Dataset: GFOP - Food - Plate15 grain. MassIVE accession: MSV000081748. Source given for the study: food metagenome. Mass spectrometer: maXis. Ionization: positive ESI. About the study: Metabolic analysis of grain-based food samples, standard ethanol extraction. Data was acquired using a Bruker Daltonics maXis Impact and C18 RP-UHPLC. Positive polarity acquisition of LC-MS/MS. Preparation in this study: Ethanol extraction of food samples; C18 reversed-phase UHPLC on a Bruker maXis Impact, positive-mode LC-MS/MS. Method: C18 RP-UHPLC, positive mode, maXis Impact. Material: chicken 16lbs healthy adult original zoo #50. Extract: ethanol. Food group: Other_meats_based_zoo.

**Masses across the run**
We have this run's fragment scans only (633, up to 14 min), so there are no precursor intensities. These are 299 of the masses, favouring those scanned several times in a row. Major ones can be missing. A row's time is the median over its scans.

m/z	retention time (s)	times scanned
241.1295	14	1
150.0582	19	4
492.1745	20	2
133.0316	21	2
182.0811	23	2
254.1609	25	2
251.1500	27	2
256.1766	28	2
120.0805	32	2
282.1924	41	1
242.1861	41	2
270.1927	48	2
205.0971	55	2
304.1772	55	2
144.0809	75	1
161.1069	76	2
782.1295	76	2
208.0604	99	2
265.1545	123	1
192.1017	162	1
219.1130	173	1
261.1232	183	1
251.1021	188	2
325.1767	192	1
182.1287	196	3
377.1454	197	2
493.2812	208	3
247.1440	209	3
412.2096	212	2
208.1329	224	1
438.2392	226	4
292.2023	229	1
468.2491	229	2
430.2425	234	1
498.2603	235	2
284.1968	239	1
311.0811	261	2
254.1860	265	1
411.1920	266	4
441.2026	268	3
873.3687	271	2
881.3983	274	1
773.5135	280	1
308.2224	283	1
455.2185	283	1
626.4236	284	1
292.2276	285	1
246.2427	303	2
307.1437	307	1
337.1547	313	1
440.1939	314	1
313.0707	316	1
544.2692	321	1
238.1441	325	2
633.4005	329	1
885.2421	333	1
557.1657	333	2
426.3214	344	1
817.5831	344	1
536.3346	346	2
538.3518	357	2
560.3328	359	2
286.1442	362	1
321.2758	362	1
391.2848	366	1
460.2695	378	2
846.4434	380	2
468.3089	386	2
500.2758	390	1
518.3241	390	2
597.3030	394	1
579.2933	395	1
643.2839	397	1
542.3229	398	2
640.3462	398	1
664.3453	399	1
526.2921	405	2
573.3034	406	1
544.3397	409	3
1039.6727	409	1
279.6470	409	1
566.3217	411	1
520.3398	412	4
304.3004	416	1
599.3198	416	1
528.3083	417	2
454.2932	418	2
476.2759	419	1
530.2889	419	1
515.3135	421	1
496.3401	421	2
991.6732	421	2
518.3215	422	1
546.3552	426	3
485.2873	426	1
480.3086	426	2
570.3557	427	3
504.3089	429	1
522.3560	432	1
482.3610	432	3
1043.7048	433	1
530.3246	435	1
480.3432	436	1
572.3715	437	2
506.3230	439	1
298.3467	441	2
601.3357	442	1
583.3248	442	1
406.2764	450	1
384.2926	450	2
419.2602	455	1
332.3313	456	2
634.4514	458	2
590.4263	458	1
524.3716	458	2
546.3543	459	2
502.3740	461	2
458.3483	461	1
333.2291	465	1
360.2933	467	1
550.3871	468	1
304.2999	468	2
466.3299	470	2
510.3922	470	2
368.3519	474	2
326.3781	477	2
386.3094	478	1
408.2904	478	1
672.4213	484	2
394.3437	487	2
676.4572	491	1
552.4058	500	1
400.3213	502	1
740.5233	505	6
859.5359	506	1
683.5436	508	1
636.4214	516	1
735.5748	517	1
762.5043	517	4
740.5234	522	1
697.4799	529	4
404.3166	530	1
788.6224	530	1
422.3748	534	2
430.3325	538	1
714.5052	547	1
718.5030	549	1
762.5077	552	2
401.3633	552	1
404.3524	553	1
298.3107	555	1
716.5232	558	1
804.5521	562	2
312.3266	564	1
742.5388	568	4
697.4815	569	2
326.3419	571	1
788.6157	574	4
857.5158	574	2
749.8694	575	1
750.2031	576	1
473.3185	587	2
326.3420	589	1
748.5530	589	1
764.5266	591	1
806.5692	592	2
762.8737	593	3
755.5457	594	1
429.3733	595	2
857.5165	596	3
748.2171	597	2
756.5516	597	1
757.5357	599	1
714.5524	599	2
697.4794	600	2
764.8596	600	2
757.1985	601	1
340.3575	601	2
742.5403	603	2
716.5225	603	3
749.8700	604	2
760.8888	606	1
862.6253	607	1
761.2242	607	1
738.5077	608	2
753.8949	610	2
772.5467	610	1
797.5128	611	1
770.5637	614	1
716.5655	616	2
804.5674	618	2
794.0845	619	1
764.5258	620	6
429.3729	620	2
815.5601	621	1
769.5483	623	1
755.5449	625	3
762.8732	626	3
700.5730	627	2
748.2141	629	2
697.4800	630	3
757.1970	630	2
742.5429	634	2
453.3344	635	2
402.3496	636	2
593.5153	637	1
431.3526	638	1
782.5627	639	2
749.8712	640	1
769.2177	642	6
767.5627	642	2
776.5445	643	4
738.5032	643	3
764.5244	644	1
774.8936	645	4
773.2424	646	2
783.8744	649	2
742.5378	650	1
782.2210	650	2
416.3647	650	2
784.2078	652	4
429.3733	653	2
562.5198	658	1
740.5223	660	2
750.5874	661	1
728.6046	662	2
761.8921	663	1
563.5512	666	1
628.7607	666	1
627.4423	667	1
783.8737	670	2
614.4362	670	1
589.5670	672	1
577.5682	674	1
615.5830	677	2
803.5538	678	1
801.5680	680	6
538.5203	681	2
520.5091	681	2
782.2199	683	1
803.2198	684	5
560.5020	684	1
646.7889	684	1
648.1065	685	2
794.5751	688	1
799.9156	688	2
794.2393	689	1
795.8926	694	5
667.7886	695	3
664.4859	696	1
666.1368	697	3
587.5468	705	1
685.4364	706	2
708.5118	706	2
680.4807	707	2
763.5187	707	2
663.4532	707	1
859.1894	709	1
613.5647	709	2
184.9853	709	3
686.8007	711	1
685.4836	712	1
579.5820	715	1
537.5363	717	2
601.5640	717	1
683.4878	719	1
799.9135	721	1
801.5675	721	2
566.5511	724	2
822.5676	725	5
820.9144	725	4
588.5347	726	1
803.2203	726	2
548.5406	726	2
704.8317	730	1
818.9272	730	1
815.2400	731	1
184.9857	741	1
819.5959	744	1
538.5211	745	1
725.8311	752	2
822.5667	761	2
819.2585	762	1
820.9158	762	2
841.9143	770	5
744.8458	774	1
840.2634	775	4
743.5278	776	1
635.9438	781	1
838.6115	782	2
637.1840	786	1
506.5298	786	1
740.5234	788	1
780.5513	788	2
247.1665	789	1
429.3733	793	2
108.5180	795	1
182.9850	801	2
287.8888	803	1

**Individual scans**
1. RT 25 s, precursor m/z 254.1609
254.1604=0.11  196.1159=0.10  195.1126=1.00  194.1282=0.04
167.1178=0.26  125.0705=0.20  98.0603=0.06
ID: [M+H]+ of C11H19N5O2; a weak lead is Verpacamide A, NC(N)=NCCCC1NC(=O)C2CCCN2C1=O or something close to it. Class: Carboxylic acids and derivatives.
Peak formulas, by exact mass: 254.1604 = C11H20N5O2+ (precursor); 195.1126 = C10H15N2O2+ loss of CH5N3; 167.1178 = C9H15N2O+ loss of C2H5N3O; 125.0705 = C6H9N2O+; 98.0603 = C5H8NO+

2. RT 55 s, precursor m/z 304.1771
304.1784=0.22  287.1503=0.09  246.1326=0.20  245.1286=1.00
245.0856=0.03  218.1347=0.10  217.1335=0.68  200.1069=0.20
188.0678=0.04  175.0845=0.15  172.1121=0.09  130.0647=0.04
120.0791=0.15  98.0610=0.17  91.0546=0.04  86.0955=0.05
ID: [M+H]+ of C15H21N5O2; probably N=C(N)NCCCC1NC(=O)C(Cc2ccccc2)NC1=O or a near isomer. Class: Carboxylic acids and derivatives.
Peak formulas, by exact mass: 304.1784 = C15H22N5O2+ (precursor); 287.1503 = C15H19N4O2+ loss of NH3; 245.1286 = C14H17N2O2+ loss of CH5N3; 217.1335 = C13H17N2O+ loss of C2H5N3O; 200.1069 = C13H14NO+; 175.0845 = C8H9N5+•; 172.1121 = C12H14N+; 130.0647 = C9H8N+; 86.0955 = C5H12N+

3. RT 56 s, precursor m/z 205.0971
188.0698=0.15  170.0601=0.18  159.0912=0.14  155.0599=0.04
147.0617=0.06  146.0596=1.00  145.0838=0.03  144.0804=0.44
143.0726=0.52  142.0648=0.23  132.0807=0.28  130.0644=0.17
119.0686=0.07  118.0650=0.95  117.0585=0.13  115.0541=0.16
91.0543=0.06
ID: Neutral formula C11H12N2O2 ([M+H]+); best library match Tryptophan, SMILES c1cccc2[nH]cc(CC(N)C(=O)O)c12. Compound class: Organoheterocyclic compounds / Indoles and derivatives.
Peak formulas, by exact mass: 188.0698 = C11H10NO2+ loss of NH3; 170.0601 = C11H8NO+ loss of H2O + NH3; 159.0912 = C10H11N2+ tryptophan immonium; 146.0596 = C9H8NO+ loss of C2H5NO; 144.0804 = C10H10N+ loss of CH3NO2; 143.0726 = C10H9N+•; 142.0648 = C10H8N+ loss of CH5NO2; 132.0807 = C9H10N+ (*Cc1c[nH]c2ccccc12); 130.0644 = C9H8N+ indolylmethyl (quinolinium); 118.0650 = C8H8N+ (*c1c[nH]c2ccccc12); 115.0541 = C9H7+ loss of C2H6N2O2; 91.0543 = C7H7+

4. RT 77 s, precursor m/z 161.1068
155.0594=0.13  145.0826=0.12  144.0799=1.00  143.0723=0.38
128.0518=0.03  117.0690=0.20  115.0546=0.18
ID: Likely Tryptamine, NCCc1c[nH]c2ccccc12 (C10H12N2, [M+H]+). Class: Indoles and derivatives.
Peak formulas, by exact mass: 144.0799 = C10H10N+ loss of NH3; 143.0723 = C10H9N+•; 117.0690 = C9H9+ loss of CH4N2; 115.0546 = C9H7+ loss of CH6N2
Ranked candidates for C10H12N2 [M+H]+: Tryptamine, NCCc1c[nH]c2ccccc12 (83%); other (17%)

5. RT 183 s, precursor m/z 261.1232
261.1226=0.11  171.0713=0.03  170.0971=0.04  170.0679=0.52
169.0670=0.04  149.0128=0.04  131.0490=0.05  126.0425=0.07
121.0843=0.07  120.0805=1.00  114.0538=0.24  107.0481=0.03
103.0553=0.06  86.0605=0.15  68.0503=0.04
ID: Likely cyclo(Phe-4-Hyp), O=C1C(Cc2ccccc2)N=C(O)C2CC(O)CN12 (C14H16N2O3, [M+H]+). Class: Carboxylic acids and derivatives.
Peak formulas, by exact mass: 261.1226 = C14H17N2O3+ (precursor); 170.0971 = C12H12N+ loss of C2H5NO3; 170.0679 = C7H10N2O3+•; 131.0490 = C9H7O+; 120.0805 = C8H10N+ phenylalanine immonium; 86.0605 = C4H8NO+
Ranked candidates for C14H16N2O3 [M+H]+: cyclo(Phe-4-Hyp), O=C1C(Cc2ccccc2)N=C(O)C2CC(O)CN12 (71%); cyclo(-L-Phe-D-6-Hyp), O=C1C(Cc2ccccc2)N=C(O)C2(O)CCCN12 (10%); other (19%)

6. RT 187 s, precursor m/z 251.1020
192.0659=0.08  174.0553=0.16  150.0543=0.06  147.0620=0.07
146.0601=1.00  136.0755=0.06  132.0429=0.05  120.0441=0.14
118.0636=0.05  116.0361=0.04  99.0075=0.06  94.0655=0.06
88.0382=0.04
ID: Level 3: C12H14N2O4 | [M+H]+ | CC(=O)NC(CC(=O)c1ccccc1N)C(=O)O or isomer.
Peak formulas, by exact mass: 192.0659 = C10H10NO3+ loss of C2H5NO; 174.0553 = C10H8NO2+ loss of C2H7NO2; 150.0543 = C8H8NO2+; 146.0601 = C9H8NO+; 136.0755 = C8H10NO+; 120.0441 = C7H6NO+; 99.0075 = C4H3O3+; 94.0655 = C6H8N+; 88.0382 = C3H6NO2+

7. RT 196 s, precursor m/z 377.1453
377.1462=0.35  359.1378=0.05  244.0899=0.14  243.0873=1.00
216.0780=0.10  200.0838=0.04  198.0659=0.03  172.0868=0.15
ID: Putatively Riboflavin (C17H20N4O6, [M+H]+): Cc1cc2nc3c(O)nc(=O)nc-3n(CC(O)C(O)C(O)CO)c2cc1C. (Organoheterocyclic compounds > Pteridines and derivatives).
Peak formulas, by exact mass: 377.1462 = C17H21N4O6+ (precursor); 243.0873 = C12H11N4O2+ (*n1c2nc(=O)nc(O)c-2nc2cc(C)c(C)cc21); 198.0659 = C11H8N3O+; 172.0868 = C10H10N3+

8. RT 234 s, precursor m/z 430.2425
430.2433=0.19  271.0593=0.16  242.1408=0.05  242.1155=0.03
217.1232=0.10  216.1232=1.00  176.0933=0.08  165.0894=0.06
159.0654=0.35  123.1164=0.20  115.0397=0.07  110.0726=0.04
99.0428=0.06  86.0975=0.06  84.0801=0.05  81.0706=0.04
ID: Likely COC(=O)CCC(=O)OCCN1C(C)(C)CC(OC(=O)CCC(=O)OC)CC1(C)C (C21H35NO8, [M+H]+). Class: Carboxylic acids and derivatives.
Peak formulas, by exact mass: 430.2433 = C21H36NO8+ (precursor); 216.1232 = C10H18NO4+; 159.0654 = C7H11O4+ (*CCOC(=O)CCC(=O)OC); 123.1164 = C9H15+; 115.0397 = C5H7O3+ (*C(=O)CCC(=O)OC); 84.0801 = C5H10N+ tetrahydropyridinium (piperidine type); 81.0706 = C6H9+
Ranked candidates for C21H35NO8 [M+H]+: COC(=O)CCC(=O)OCCN1C(C)(C)CC(OC(=O)CCC(=O)OC)CC1(C)C (77%); other (23%)

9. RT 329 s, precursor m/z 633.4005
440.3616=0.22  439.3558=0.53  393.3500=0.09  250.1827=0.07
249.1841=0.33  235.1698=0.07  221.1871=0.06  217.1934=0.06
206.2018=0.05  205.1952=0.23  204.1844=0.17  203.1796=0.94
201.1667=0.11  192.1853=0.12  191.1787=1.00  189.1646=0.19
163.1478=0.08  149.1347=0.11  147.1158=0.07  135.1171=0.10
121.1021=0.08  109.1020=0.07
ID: [M+H]+ of C36H56O9; probably Calenduloside E, CC1(C)CCC2(C(=O)O)CCC3(C)C(=CCC4C5(C)CCC(OC6OC(C(=O)O)C(O)C(O)C6O)C(C)(C)C5CCC43C)C2C1 or a near isomer. Class: Prenol lipids.
Peak formulas, by exact mass: 439.3558 = C30H47O2+; 393.3500 = C29H45+; 249.1841 = C16H25O2+; 235.1698 = C15H23O2+; 205.1952 = C15H25+; 203.1796 = C15H23+; 191.1787 = C14H23+; 163.1478 = C12H19+; 147.1158 = C11H15+; 135.1171 = C10H15+; 109.1020 = C8H13+

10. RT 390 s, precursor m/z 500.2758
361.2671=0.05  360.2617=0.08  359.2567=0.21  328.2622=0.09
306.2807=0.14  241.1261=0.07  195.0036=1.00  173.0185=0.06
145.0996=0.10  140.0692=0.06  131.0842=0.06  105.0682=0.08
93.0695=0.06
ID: Probably LPE 18:2, C23H44NO7P, as [M+Na]+. A better scan would help confirm this.
Peak formulas, by exact mass: 328.2622 = C22H34NO+; 195.0036 = C3H9NaO6P+; 93.0695 = C7H9+

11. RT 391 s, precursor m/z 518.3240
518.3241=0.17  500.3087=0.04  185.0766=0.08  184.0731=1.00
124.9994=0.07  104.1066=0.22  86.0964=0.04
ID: lysophosphatidylcholine; LPC 18:3; C26H48NO7P; [M+H]+. Double-bond position and branching are not determined.
Peak formulas, by exact mass: 518.3241 = C26H49NO7P+ (precursor); 184.0731 = C5H15NO4P+; 124.9994 = C2H6O4P+; 104.1066 = C5H14NO+

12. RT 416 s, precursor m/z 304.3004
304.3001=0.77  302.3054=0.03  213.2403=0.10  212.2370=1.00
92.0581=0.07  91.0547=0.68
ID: Benzododecinium, CCCCCCCCCCCC[N+](C)(C)Cc1ccccc1 or a close isomer (C21H38N, [M]+). Class: Benzene and substituted derivatives.
Peak formulas, by exact mass: 304.3001 = C21H38N+ (precursor); 212.2370 = C14H30N+ loss of C7H8; 91.0547 = C7H7+

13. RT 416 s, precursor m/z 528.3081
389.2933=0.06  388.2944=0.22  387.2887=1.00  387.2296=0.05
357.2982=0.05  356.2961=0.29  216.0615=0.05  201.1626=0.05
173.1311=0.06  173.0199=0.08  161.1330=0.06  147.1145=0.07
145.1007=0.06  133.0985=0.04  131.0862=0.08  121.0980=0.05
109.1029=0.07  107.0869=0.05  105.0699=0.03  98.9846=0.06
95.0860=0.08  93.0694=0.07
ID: Level 3: LPE 22:5 | C27H46NO7P | [M+H]+.
Peak formulas, by exact mass: 387.2887 = C25H39O3+; 387.2296 = C20H36O5P+; 201.1626 = C15H21+; 173.0199 = C3H10O6P+; 161.1330 = C12H17+; 145.1007 = C11H13+; 131.0862 = C10H11+; 98.9846 = H4O4P+; 95.0860 = C7H11+; 93.0694 = C7H9+

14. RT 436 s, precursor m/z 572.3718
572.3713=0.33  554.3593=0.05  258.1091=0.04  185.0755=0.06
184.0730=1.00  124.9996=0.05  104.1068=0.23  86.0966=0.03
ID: [M+H]+ of LPC 22:4, C30H54NO7P (rule-based lipid annotation).
Peak formulas, by exact mass: 572.3713 = C30H55NO7P+ (precursor); 554.3593 = C30H53NO6P+ loss of H2O; 184.0730 = C5H15NO4P+; 124.9996 = C2H6O4P+; 104.1068 = C5H14NO+

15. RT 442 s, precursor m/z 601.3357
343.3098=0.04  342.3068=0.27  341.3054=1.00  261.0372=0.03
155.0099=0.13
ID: Probably LPI 18:0, C27H53O12P, as [M+H]+.
Peak formulas, by exact mass: 341.3054 = C21H41O3+; 155.0099 = C3H8O5P+

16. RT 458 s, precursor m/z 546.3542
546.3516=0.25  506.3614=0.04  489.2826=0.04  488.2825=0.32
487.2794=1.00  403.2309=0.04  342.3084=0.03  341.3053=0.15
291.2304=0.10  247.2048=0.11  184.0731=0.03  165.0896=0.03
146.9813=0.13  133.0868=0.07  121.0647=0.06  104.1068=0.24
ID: Tentatively the lipid LPC 18:0 (C26H54NO7P, [M+Na]+).
Peak formulas, by exact mass: 487.2794 = C23H45NaO7P+ loss of C3H9N; 341.3053 = C21H41O3+; 291.2304 = C19H31O2+; 247.2048 = C17H27O+; 146.9813 = C2H5NaO4P+; 121.0647 = C8H9O+; 104.1068 = C5H14NO+

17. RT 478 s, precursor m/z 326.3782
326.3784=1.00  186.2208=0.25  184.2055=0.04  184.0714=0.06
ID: [M]+ of C22H48N; probably Didecyl-dimethylammonium, CCCCCCCCCC[N+](C)(C)CCCCCCCCCC or a near isomer. Class: Organonitrogen compounds.
Peak formulas, by exact mass: 326.3784 = C22H48N+ (precursor); 186.2208 = C12H28N+; 184.2055 = C12H26N+

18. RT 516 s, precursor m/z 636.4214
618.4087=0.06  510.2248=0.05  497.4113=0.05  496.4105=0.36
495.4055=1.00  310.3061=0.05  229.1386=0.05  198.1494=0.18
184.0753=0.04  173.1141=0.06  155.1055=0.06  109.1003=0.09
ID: Tentatively the lipid PE 27:1;O (C32H62NO9P, [M+H]+).
Peak formulas, by exact mass: 495.4055 = C30H55O5+; 198.1494 = C11H20NO2+; 184.0753 = C12H10NO+; 155.1055 = C9H15O2+; 109.1003 = C8H13+

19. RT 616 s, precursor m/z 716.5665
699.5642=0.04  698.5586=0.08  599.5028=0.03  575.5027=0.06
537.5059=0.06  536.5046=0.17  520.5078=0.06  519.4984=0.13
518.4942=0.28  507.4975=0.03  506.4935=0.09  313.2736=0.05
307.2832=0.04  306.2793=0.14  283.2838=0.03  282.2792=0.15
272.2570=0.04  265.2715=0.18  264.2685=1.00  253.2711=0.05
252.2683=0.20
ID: [M+H]+ of C40H77NO9. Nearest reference: HexCer 34:1;O3; the fit is partial. (hexosylceramide).
Peak formulas, by exact mass: 536.5046 = C34H66NO3+; 520.5078 = C34H66NO2+; 506.4935 = C33H64NO2+; 282.2792 = C18H36NO+; 264.2685 = C18H34N+; 252.2683 = C17H34N+

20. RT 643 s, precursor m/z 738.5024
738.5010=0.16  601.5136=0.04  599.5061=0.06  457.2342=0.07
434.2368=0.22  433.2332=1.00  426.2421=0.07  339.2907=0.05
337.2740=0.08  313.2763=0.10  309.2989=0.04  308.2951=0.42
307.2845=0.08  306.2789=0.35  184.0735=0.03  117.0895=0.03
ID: [M+Na]+ of C39H74NO8P; probably LNAPE 16:0/N-18:2, CCCCCC=CCC=CCCCCCCCC(=O)NCCOP(=O)(O)OCC(O)COC(=O)CCCCCCCCCCCCCCC or a near isomer. Class: Glycerophospholipids.
Peak formulas, by exact mass: 738.5010 = C39H74NNaO8P+ (precursor); 457.2342 = C23H38O7P+; 337.2740 = C21H37O3+; 308.2951 = C20H38NO+; 306.2789 = C20H36NO+

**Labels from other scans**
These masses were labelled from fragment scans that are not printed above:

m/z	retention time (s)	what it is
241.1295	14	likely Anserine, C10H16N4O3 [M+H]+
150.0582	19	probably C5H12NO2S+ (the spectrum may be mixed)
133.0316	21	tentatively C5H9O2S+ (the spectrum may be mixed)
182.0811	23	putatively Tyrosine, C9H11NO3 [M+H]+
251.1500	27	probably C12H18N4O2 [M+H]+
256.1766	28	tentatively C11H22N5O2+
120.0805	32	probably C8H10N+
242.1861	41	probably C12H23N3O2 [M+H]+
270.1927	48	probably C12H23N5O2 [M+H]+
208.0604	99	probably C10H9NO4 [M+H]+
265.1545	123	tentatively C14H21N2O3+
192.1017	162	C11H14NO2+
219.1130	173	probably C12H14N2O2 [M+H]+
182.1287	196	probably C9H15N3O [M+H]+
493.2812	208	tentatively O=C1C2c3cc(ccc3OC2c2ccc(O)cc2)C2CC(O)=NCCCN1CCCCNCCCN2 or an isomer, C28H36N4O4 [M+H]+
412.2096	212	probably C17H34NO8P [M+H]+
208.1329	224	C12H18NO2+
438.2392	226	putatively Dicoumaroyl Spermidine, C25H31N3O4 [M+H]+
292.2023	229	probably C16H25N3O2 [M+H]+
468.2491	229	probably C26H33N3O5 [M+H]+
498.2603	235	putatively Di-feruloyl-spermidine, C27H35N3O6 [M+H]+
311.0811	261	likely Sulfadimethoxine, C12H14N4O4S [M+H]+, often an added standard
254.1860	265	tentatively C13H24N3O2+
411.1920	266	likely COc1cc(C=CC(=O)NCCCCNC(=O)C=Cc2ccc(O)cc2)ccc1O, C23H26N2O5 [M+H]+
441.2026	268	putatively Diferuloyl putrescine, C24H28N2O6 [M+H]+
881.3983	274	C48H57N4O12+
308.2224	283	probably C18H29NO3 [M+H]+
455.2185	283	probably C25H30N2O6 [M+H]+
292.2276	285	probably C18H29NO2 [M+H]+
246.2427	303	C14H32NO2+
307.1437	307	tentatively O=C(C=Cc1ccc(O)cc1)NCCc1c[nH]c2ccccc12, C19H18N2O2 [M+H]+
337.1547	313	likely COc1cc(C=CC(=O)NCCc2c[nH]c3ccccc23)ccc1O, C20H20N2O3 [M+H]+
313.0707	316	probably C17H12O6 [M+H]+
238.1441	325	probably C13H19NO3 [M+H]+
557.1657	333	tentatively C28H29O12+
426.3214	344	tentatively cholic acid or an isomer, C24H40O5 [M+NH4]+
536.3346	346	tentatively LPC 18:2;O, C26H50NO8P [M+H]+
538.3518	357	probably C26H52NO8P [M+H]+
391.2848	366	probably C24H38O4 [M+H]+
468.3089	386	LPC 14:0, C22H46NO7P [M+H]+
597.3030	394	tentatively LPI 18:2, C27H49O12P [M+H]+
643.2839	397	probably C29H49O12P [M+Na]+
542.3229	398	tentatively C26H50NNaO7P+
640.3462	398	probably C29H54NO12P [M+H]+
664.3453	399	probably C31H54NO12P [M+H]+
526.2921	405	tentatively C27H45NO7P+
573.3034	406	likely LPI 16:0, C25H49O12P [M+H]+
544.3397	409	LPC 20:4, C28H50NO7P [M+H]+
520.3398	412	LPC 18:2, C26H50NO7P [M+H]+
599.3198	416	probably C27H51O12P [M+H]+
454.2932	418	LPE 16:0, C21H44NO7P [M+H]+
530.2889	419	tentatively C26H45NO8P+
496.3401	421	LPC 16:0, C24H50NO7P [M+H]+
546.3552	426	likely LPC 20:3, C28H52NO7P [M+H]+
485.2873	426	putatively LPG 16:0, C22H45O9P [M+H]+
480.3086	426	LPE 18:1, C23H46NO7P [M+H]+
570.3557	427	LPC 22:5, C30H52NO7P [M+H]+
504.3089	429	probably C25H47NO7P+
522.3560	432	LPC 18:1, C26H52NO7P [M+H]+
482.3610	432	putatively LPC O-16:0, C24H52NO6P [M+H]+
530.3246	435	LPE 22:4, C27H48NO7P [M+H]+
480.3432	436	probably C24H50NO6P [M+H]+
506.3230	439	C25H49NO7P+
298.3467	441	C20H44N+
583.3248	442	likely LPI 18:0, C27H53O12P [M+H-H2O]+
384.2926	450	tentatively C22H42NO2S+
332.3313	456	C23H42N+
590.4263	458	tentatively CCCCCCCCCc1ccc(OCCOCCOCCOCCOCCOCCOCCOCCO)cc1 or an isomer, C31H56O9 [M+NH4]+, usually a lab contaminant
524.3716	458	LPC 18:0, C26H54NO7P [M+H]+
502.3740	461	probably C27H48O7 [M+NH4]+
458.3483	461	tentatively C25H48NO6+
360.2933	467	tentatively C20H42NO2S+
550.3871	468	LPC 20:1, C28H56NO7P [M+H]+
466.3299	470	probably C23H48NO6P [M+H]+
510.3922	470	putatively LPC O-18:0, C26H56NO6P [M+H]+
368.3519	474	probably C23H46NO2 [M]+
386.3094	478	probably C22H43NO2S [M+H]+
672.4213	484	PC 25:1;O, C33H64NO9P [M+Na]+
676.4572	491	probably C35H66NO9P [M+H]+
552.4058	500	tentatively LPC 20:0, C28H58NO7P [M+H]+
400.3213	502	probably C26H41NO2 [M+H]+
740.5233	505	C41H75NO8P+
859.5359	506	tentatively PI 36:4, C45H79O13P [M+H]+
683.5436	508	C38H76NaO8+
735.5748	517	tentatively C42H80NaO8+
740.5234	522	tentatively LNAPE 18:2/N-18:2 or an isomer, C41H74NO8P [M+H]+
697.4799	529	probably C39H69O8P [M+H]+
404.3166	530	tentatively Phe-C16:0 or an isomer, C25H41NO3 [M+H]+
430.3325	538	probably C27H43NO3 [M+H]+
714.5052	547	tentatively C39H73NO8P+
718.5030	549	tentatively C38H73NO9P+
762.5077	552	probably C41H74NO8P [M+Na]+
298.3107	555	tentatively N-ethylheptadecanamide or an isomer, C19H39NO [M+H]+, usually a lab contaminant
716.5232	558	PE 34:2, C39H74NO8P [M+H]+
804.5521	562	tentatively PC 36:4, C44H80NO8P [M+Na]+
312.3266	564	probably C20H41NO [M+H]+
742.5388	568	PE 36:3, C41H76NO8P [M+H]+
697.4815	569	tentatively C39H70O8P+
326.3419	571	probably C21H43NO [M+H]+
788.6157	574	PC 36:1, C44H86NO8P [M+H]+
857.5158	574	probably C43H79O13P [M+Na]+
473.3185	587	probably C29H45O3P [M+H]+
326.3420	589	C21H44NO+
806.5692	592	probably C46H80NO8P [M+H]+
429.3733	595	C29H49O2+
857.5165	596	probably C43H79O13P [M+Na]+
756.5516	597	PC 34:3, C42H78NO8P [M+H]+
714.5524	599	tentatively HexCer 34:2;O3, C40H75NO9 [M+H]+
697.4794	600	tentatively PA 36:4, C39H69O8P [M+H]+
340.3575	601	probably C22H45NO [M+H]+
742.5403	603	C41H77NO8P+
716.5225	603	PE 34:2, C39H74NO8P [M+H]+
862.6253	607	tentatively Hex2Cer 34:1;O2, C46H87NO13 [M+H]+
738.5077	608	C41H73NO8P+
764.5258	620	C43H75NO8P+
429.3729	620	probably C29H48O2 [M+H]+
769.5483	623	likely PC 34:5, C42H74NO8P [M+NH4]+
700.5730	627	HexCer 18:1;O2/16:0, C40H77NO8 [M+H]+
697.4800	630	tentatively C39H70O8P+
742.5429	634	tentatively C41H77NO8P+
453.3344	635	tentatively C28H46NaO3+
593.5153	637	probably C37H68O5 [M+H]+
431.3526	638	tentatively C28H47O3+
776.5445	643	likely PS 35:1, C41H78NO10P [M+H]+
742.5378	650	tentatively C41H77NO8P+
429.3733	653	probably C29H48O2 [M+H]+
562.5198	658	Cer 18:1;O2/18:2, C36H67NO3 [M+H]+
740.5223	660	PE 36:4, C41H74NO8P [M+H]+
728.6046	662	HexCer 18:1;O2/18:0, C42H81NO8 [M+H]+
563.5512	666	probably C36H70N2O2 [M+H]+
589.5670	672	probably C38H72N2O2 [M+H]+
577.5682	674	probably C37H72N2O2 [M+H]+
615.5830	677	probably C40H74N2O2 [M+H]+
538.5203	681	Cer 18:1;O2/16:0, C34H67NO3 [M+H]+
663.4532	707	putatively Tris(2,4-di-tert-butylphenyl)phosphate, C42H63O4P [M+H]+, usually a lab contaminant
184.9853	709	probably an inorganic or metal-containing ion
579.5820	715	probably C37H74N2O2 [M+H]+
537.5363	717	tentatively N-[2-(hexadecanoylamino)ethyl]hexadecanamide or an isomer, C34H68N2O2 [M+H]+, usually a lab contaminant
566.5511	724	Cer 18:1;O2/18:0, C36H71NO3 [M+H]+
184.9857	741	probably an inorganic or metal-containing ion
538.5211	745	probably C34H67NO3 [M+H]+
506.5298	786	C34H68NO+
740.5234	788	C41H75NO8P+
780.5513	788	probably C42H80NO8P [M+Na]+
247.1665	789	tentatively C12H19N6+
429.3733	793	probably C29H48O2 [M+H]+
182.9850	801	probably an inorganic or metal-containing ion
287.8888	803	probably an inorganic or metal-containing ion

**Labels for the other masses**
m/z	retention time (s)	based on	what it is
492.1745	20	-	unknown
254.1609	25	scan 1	tentatively Verpacamide A or an isomer, C11H19N5O2 [M+H]+
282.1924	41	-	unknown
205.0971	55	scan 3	putatively Tryptophan, C11H12N2O2 [M+H]+
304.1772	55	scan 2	likely N=C(N)NCCCC1NC(=O)C(Cc2ccccc2)NC1=O or an isomer, C15H21N5O2 [M+H]+
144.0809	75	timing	probably [M+H-NH3]+ of the molecule that gives 161.1069 (likely Tryptamine)
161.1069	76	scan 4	likely Tryptamine, C10H12N2 [M+H]+
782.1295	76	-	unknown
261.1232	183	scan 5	likely cyclo(Phe-4-Hyp), C14H16N2O3 [M+H]+
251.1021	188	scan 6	tentatively CC(=O)NC(CC(=O)c1ccccc1N)C(=O)O or an isomer, C12H14N2O4 [M+H]+
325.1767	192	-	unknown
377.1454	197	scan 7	putatively Riboflavin, C17H20N4O6 [M+H]+
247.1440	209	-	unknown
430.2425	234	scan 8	likely COC(=O)CCC(=O)OCCN1C(C)(C)CC(OC(=O)CCC(=O)OC)CC1(C)C, C21H35NO8 [M+H]+, usually a lab contaminant
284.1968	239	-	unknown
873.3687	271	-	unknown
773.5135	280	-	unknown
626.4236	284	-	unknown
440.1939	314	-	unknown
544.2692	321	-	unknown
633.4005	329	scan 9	likely Calenduloside E or an isomer, C36H56O9 [M+H]+
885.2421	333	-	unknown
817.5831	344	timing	probably [2M+H]+ of the molecule that gives 426.3214 (tentatively cholic acid or an isomer)
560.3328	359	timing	probably [M+Na]+ of the molecule that gives 538.3518 (C26H52NO8P)
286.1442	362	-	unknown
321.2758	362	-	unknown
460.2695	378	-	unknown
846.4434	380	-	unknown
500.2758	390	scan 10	likely LPE 18:2, C23H44NO7P [M+Na]+
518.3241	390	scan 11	LPC 18:3, C26H48NO7P [M+H]+
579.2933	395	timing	probably [M+H-H2O]+ of the molecule that gives 597.3030 (tentatively LPI 18:2)
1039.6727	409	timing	probably [2M+H]+ of the molecule that gives 520.3398 (LPC 18:2)
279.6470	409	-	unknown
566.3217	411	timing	probably [M+Na]+ of the molecule that gives 544.3397 (LPC 20:4)
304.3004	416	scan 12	Benzododecinium or an isomer, C21H38N [M]+, usually a lab contaminant
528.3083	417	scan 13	LPE 22:5, C27H46NO7P [M+H]+
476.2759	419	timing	probably [M+Na]+ of the molecule that gives 454.2932 (LPE 16:0)
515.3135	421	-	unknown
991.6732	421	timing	probably [2M+H]+ of the molecule that gives 496.3401 (LPC 16:0)
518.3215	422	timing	probably [M+Na]+ of the molecule that gives 496.3401 (LPC 16:0)
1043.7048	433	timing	probably [2M+H]+ of the molecule that gives 522.3560 (LPC 18:1)
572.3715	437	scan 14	LPC 22:4, C30H54NO7P [M+H]+
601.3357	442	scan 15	likely LPI 18:0, C27H53O12P [M+H]+
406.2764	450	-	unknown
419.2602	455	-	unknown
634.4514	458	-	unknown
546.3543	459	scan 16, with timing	probably [M+Na]+ of the molecule that gives 524.3716 (LPC 18:0)
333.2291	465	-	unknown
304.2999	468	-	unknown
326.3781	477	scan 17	likely Didecyl-dimethylammonium or an isomer, C22H48N [M]+, usually a lab contaminant
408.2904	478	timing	probably [M+Na]+ of the molecule that gives 386.3094 (C22H43NO2S)
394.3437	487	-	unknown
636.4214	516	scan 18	tentatively PE 27:1;O, C32H62NO9P [M+H]+
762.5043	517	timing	probably [M+Na]+ of the molecule that gives 740.5234 (tentatively LNAPE 18:2/N-18:2 or an isomer)
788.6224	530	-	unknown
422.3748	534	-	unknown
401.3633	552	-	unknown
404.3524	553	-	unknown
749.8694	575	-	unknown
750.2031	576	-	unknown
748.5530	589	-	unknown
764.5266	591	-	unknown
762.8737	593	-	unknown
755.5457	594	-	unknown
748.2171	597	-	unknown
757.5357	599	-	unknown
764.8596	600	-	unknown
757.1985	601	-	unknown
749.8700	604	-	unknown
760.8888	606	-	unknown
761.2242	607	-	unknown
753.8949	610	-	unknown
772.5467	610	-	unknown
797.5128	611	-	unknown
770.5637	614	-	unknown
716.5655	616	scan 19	tentatively HexCer 34:1;O3 or an isomer, C40H77NO9 [M+H]+
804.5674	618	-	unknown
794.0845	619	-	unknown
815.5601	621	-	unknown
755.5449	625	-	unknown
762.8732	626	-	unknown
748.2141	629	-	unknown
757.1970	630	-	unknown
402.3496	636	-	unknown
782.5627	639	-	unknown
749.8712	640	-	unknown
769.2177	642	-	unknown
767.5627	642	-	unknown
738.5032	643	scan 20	likely LNAPE 16:0/N-18:2 or an isomer, C39H74NO8P [M+Na]+
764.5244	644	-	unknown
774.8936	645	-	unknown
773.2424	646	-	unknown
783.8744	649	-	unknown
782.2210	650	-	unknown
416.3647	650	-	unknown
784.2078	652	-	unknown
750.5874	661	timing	probably [M+Na]+ of the molecule that gives 728.6046 (HexCer 18:1;O2/18:0)
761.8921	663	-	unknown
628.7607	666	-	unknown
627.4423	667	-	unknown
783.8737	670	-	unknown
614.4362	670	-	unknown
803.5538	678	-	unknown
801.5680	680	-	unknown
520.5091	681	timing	probably [M+H-H2O]+ of the molecule that gives 538.5203 (Cer 18:1;O2/16:0)
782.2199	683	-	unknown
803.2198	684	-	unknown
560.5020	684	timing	probably [M+Na]+ of the molecule that gives 538.5203 (Cer 18:1;O2/16:0)
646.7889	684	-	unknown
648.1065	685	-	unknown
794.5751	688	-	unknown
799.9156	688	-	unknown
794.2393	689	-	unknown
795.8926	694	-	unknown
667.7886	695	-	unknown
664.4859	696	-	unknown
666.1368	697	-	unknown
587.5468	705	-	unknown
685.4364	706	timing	probably [M+Na]+ of the molecule that gives 663.4532 (putatively Tris(2,4-di-tert-butylphenyl)phosphate), usually a lab contaminant
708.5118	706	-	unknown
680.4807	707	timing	probably [M+NH4]+ of the molecule that gives 663.4532 (putatively Tris(2,4-di-tert-butylphenyl)phosphate), usually a lab contaminant
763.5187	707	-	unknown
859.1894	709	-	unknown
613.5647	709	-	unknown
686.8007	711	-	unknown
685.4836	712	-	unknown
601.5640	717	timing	probably [M+Na]+ of the molecule that gives 579.5820 (C37H74N2O2)
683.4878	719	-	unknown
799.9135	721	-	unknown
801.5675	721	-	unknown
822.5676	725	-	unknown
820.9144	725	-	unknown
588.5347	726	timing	probably [M+Na]+ of the molecule that gives 566.5511 (Cer 18:1;O2/18:0)
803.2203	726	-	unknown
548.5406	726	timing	probably [M+H-H2O]+ of the molecule that gives 566.5511 (Cer 18:1;O2/18:0)
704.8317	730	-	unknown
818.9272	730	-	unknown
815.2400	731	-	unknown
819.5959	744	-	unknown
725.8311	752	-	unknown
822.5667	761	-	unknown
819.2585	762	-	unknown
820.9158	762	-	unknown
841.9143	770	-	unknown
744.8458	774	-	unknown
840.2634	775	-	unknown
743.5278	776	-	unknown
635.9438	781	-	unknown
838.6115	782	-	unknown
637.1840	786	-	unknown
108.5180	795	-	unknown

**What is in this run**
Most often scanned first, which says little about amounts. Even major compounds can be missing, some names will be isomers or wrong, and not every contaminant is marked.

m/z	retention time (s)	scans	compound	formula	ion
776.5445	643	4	likely PS 35:1	C41H78NO10P	[M+H]+
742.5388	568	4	PE 36:3	C41H76NO8P	[M+H]+
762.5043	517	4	tentatively LNAPE 18:2/N-18:2 or an isomer	C41H74NO8P	probably [M+Na]+
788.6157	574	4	PC 36:1	C44H86NO8P	[M+H]+
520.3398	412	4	LPC 18:2	C26H50NO7P	[M+H]+
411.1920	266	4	likely COc1cc(C=CC(=O)NCCCCNC(=O)C=Cc2ccc(O)cc2)ccc1O	C23H26N2O5	[M+H]+
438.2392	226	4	putatively Dicoumaroyl Spermidine	C25H31N3O4	[M+H]+
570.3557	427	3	LPC 22:5	C30H52NO7P	[M+H]+
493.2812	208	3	tentatively O=C1C2c3cc(ccc3OC2c2ccc(O)cc2)C2CC(O)=NCCCN1CCCCNCCCN2 or an isomer	C28H36N4O4	[M+H]+
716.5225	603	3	PE 34:2	C39H74NO8P	[M+H]+
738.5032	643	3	likely LNAPE 16:0/N-18:2 or an isomer	C39H74NO8P	[M+Na]+
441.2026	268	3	putatively Diferuloyl putrescine	C24H28N2O6	[M+H]+
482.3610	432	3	putatively LPC O-16:0	C24H52NO6P	[M+H]+
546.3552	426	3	likely LPC 20:3	C28H52NO7P	[M+H]+
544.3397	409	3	LPC 20:4	C28H50NO7P	[M+H]+
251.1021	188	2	tentatively CC(=O)NC(CC(=O)c1ccccc1N)C(=O)O or an isomer	C12H14N2O4	[M+H]+
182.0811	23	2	putatively Tyrosine	C9H11NO3	[M+H]+
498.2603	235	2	putatively Di-feruloyl-spermidine	C27H35N3O6	[M+H]+
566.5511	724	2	Cer 18:1;O2/18:0	C36H71NO3	[M+H]+
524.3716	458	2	LPC 18:0	C26H54NO7P	[M+H]+
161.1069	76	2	likely Tryptamine	C10H12N2	[M+H]+
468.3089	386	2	LPC 14:0	C22H46NO7P	[M+H]+
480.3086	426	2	LPE 18:1	C23H46NO7P	[M+H]+
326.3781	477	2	likely Didecyl-dimethylammonium or an isomer, usually a lab contaminant	C22H48N	[M]+
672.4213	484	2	PC 25:1;O	C33H64NO9P	[M+Na]+
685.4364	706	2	putatively Tris(2,4-di-tert-butylphenyl)phosphate, usually a lab contaminant	C42H63O4P	probably [M+Na]+
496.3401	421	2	LPC 16:0	C24H50NO7P	[M+H]+
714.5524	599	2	tentatively HexCer 34:2;O3	C40H75NO9	[M+H]+
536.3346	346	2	tentatively LPC 18:2;O	C26H50NO8P	[M+H]+
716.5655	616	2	tentatively HexCer 34:1;O3 or an isomer	C40H77NO9	[M+H]+
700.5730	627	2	HexCer 18:1;O2/16:0	C40H77NO8	[M+H]+
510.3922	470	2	putatively LPC O-18:0	C26H56NO6P	[M+H]+
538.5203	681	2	Cer 18:1;O2/16:0	C34H67NO3	[M+H]+
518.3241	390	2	LPC 18:3	C26H48NO7P	[M+H]+
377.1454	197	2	putatively Riboflavin	C17H20N4O6	[M+H]+
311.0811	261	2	likely Sulfadimethoxine, often an added standard	C12H14N4O4S	[M+H]+
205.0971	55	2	putatively Tryptophan	C11H12N2O2	[M+H]+
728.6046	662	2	HexCer 18:1;O2/18:0	C42H81NO8	[M+H]+
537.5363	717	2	tentatively N-[2-(hexadecanoylamino)ethyl]hexadecanamide or an isomer, usually a lab contaminant	C34H68N2O2	[M+H]+
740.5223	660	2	PE 36:4	C41H74NO8P	[M+H]+
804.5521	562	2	tentatively PC 36:4	C44H80NO8P	[M+Na]+
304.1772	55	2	likely N=C(N)NCCCC1NC(=O)C(Cc2ccccc2)NC1=O or an isomer	C15H21N5O2	[M+H]+
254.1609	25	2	tentatively Verpacamide A or an isomer	C11H19N5O2	[M+H]+
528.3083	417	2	LPE 22:5	C27H46NO7P	[M+H]+
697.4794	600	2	tentatively PA 36:4	C39H69O8P	[M+H]+
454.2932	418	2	LPE 16:0	C21H44NO7P	[M+H]+
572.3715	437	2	LPC 22:4	C30H54NO7P	[M+H]+
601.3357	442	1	likely LPI 18:0	C27H53O12P	[M+H]+
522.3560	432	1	LPC 18:1	C26H52NO7P	[M+H]+
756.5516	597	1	PC 34:3	C42H78NO8P	[M+H]+
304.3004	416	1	Benzododecinium or an isomer, usually a lab contaminant	C21H38N	[M]+
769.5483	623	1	likely PC 34:5	C42H74NO8P	[M+NH4]+
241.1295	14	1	likely Anserine	C10H16N4O3	[M+H]+
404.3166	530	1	tentatively Phe-C16:0 or an isomer	C25H41NO3	[M+H]+
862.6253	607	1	tentatively Hex2Cer 34:1;O2	C46H87NO13	[M+H]+
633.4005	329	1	likely Calenduloside E or an isomer	C36H56O9	[M+H]+
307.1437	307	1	tentatively O=C(C=Cc1ccc(O)cc1)NCCc1c[nH]c2ccccc12	C19H18N2O2	[M+H]+
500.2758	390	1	likely LPE 18:2	C23H44NO7P	[M+Na]+
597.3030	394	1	tentatively LPI 18:2	C27H49O12P	[M+H]+
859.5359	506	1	tentatively PI 36:4	C45H79O13P	[M+H]+
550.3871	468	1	LPC 20:1	C28H56NO7P	[M+H]+
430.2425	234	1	likely COC(=O)CCC(=O)OCCN1C(C)(C)CC(OC(=O)CCC(=O)OC)CC1(C)C, usually a lab contaminant	C21H35NO8	[M+H]+
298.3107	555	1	tentatively N-ethylheptadecanamide or an isomer, usually a lab contaminant	C19H39NO	[M+H]+
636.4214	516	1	tentatively PE 27:1;O	C32H62NO9P	[M+H]+
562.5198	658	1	Cer 18:1;O2/18:2	C36H67NO3	[M+H]+
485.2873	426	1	putatively LPG 16:0	C22H45O9P	[M+H]+
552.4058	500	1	tentatively LPC 20:0	C28H58NO7P	[M+H]+
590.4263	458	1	tentatively CCCCCCCCCc1ccc(OCCOCCOCCOCCOCCOCCOCCOCCO)cc1 or an isomer, usually a lab contaminant	C31H56O9	[M+NH4]+
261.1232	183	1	likely cyclo(Phe-4-Hyp)	C14H16N2O3	[M+H]+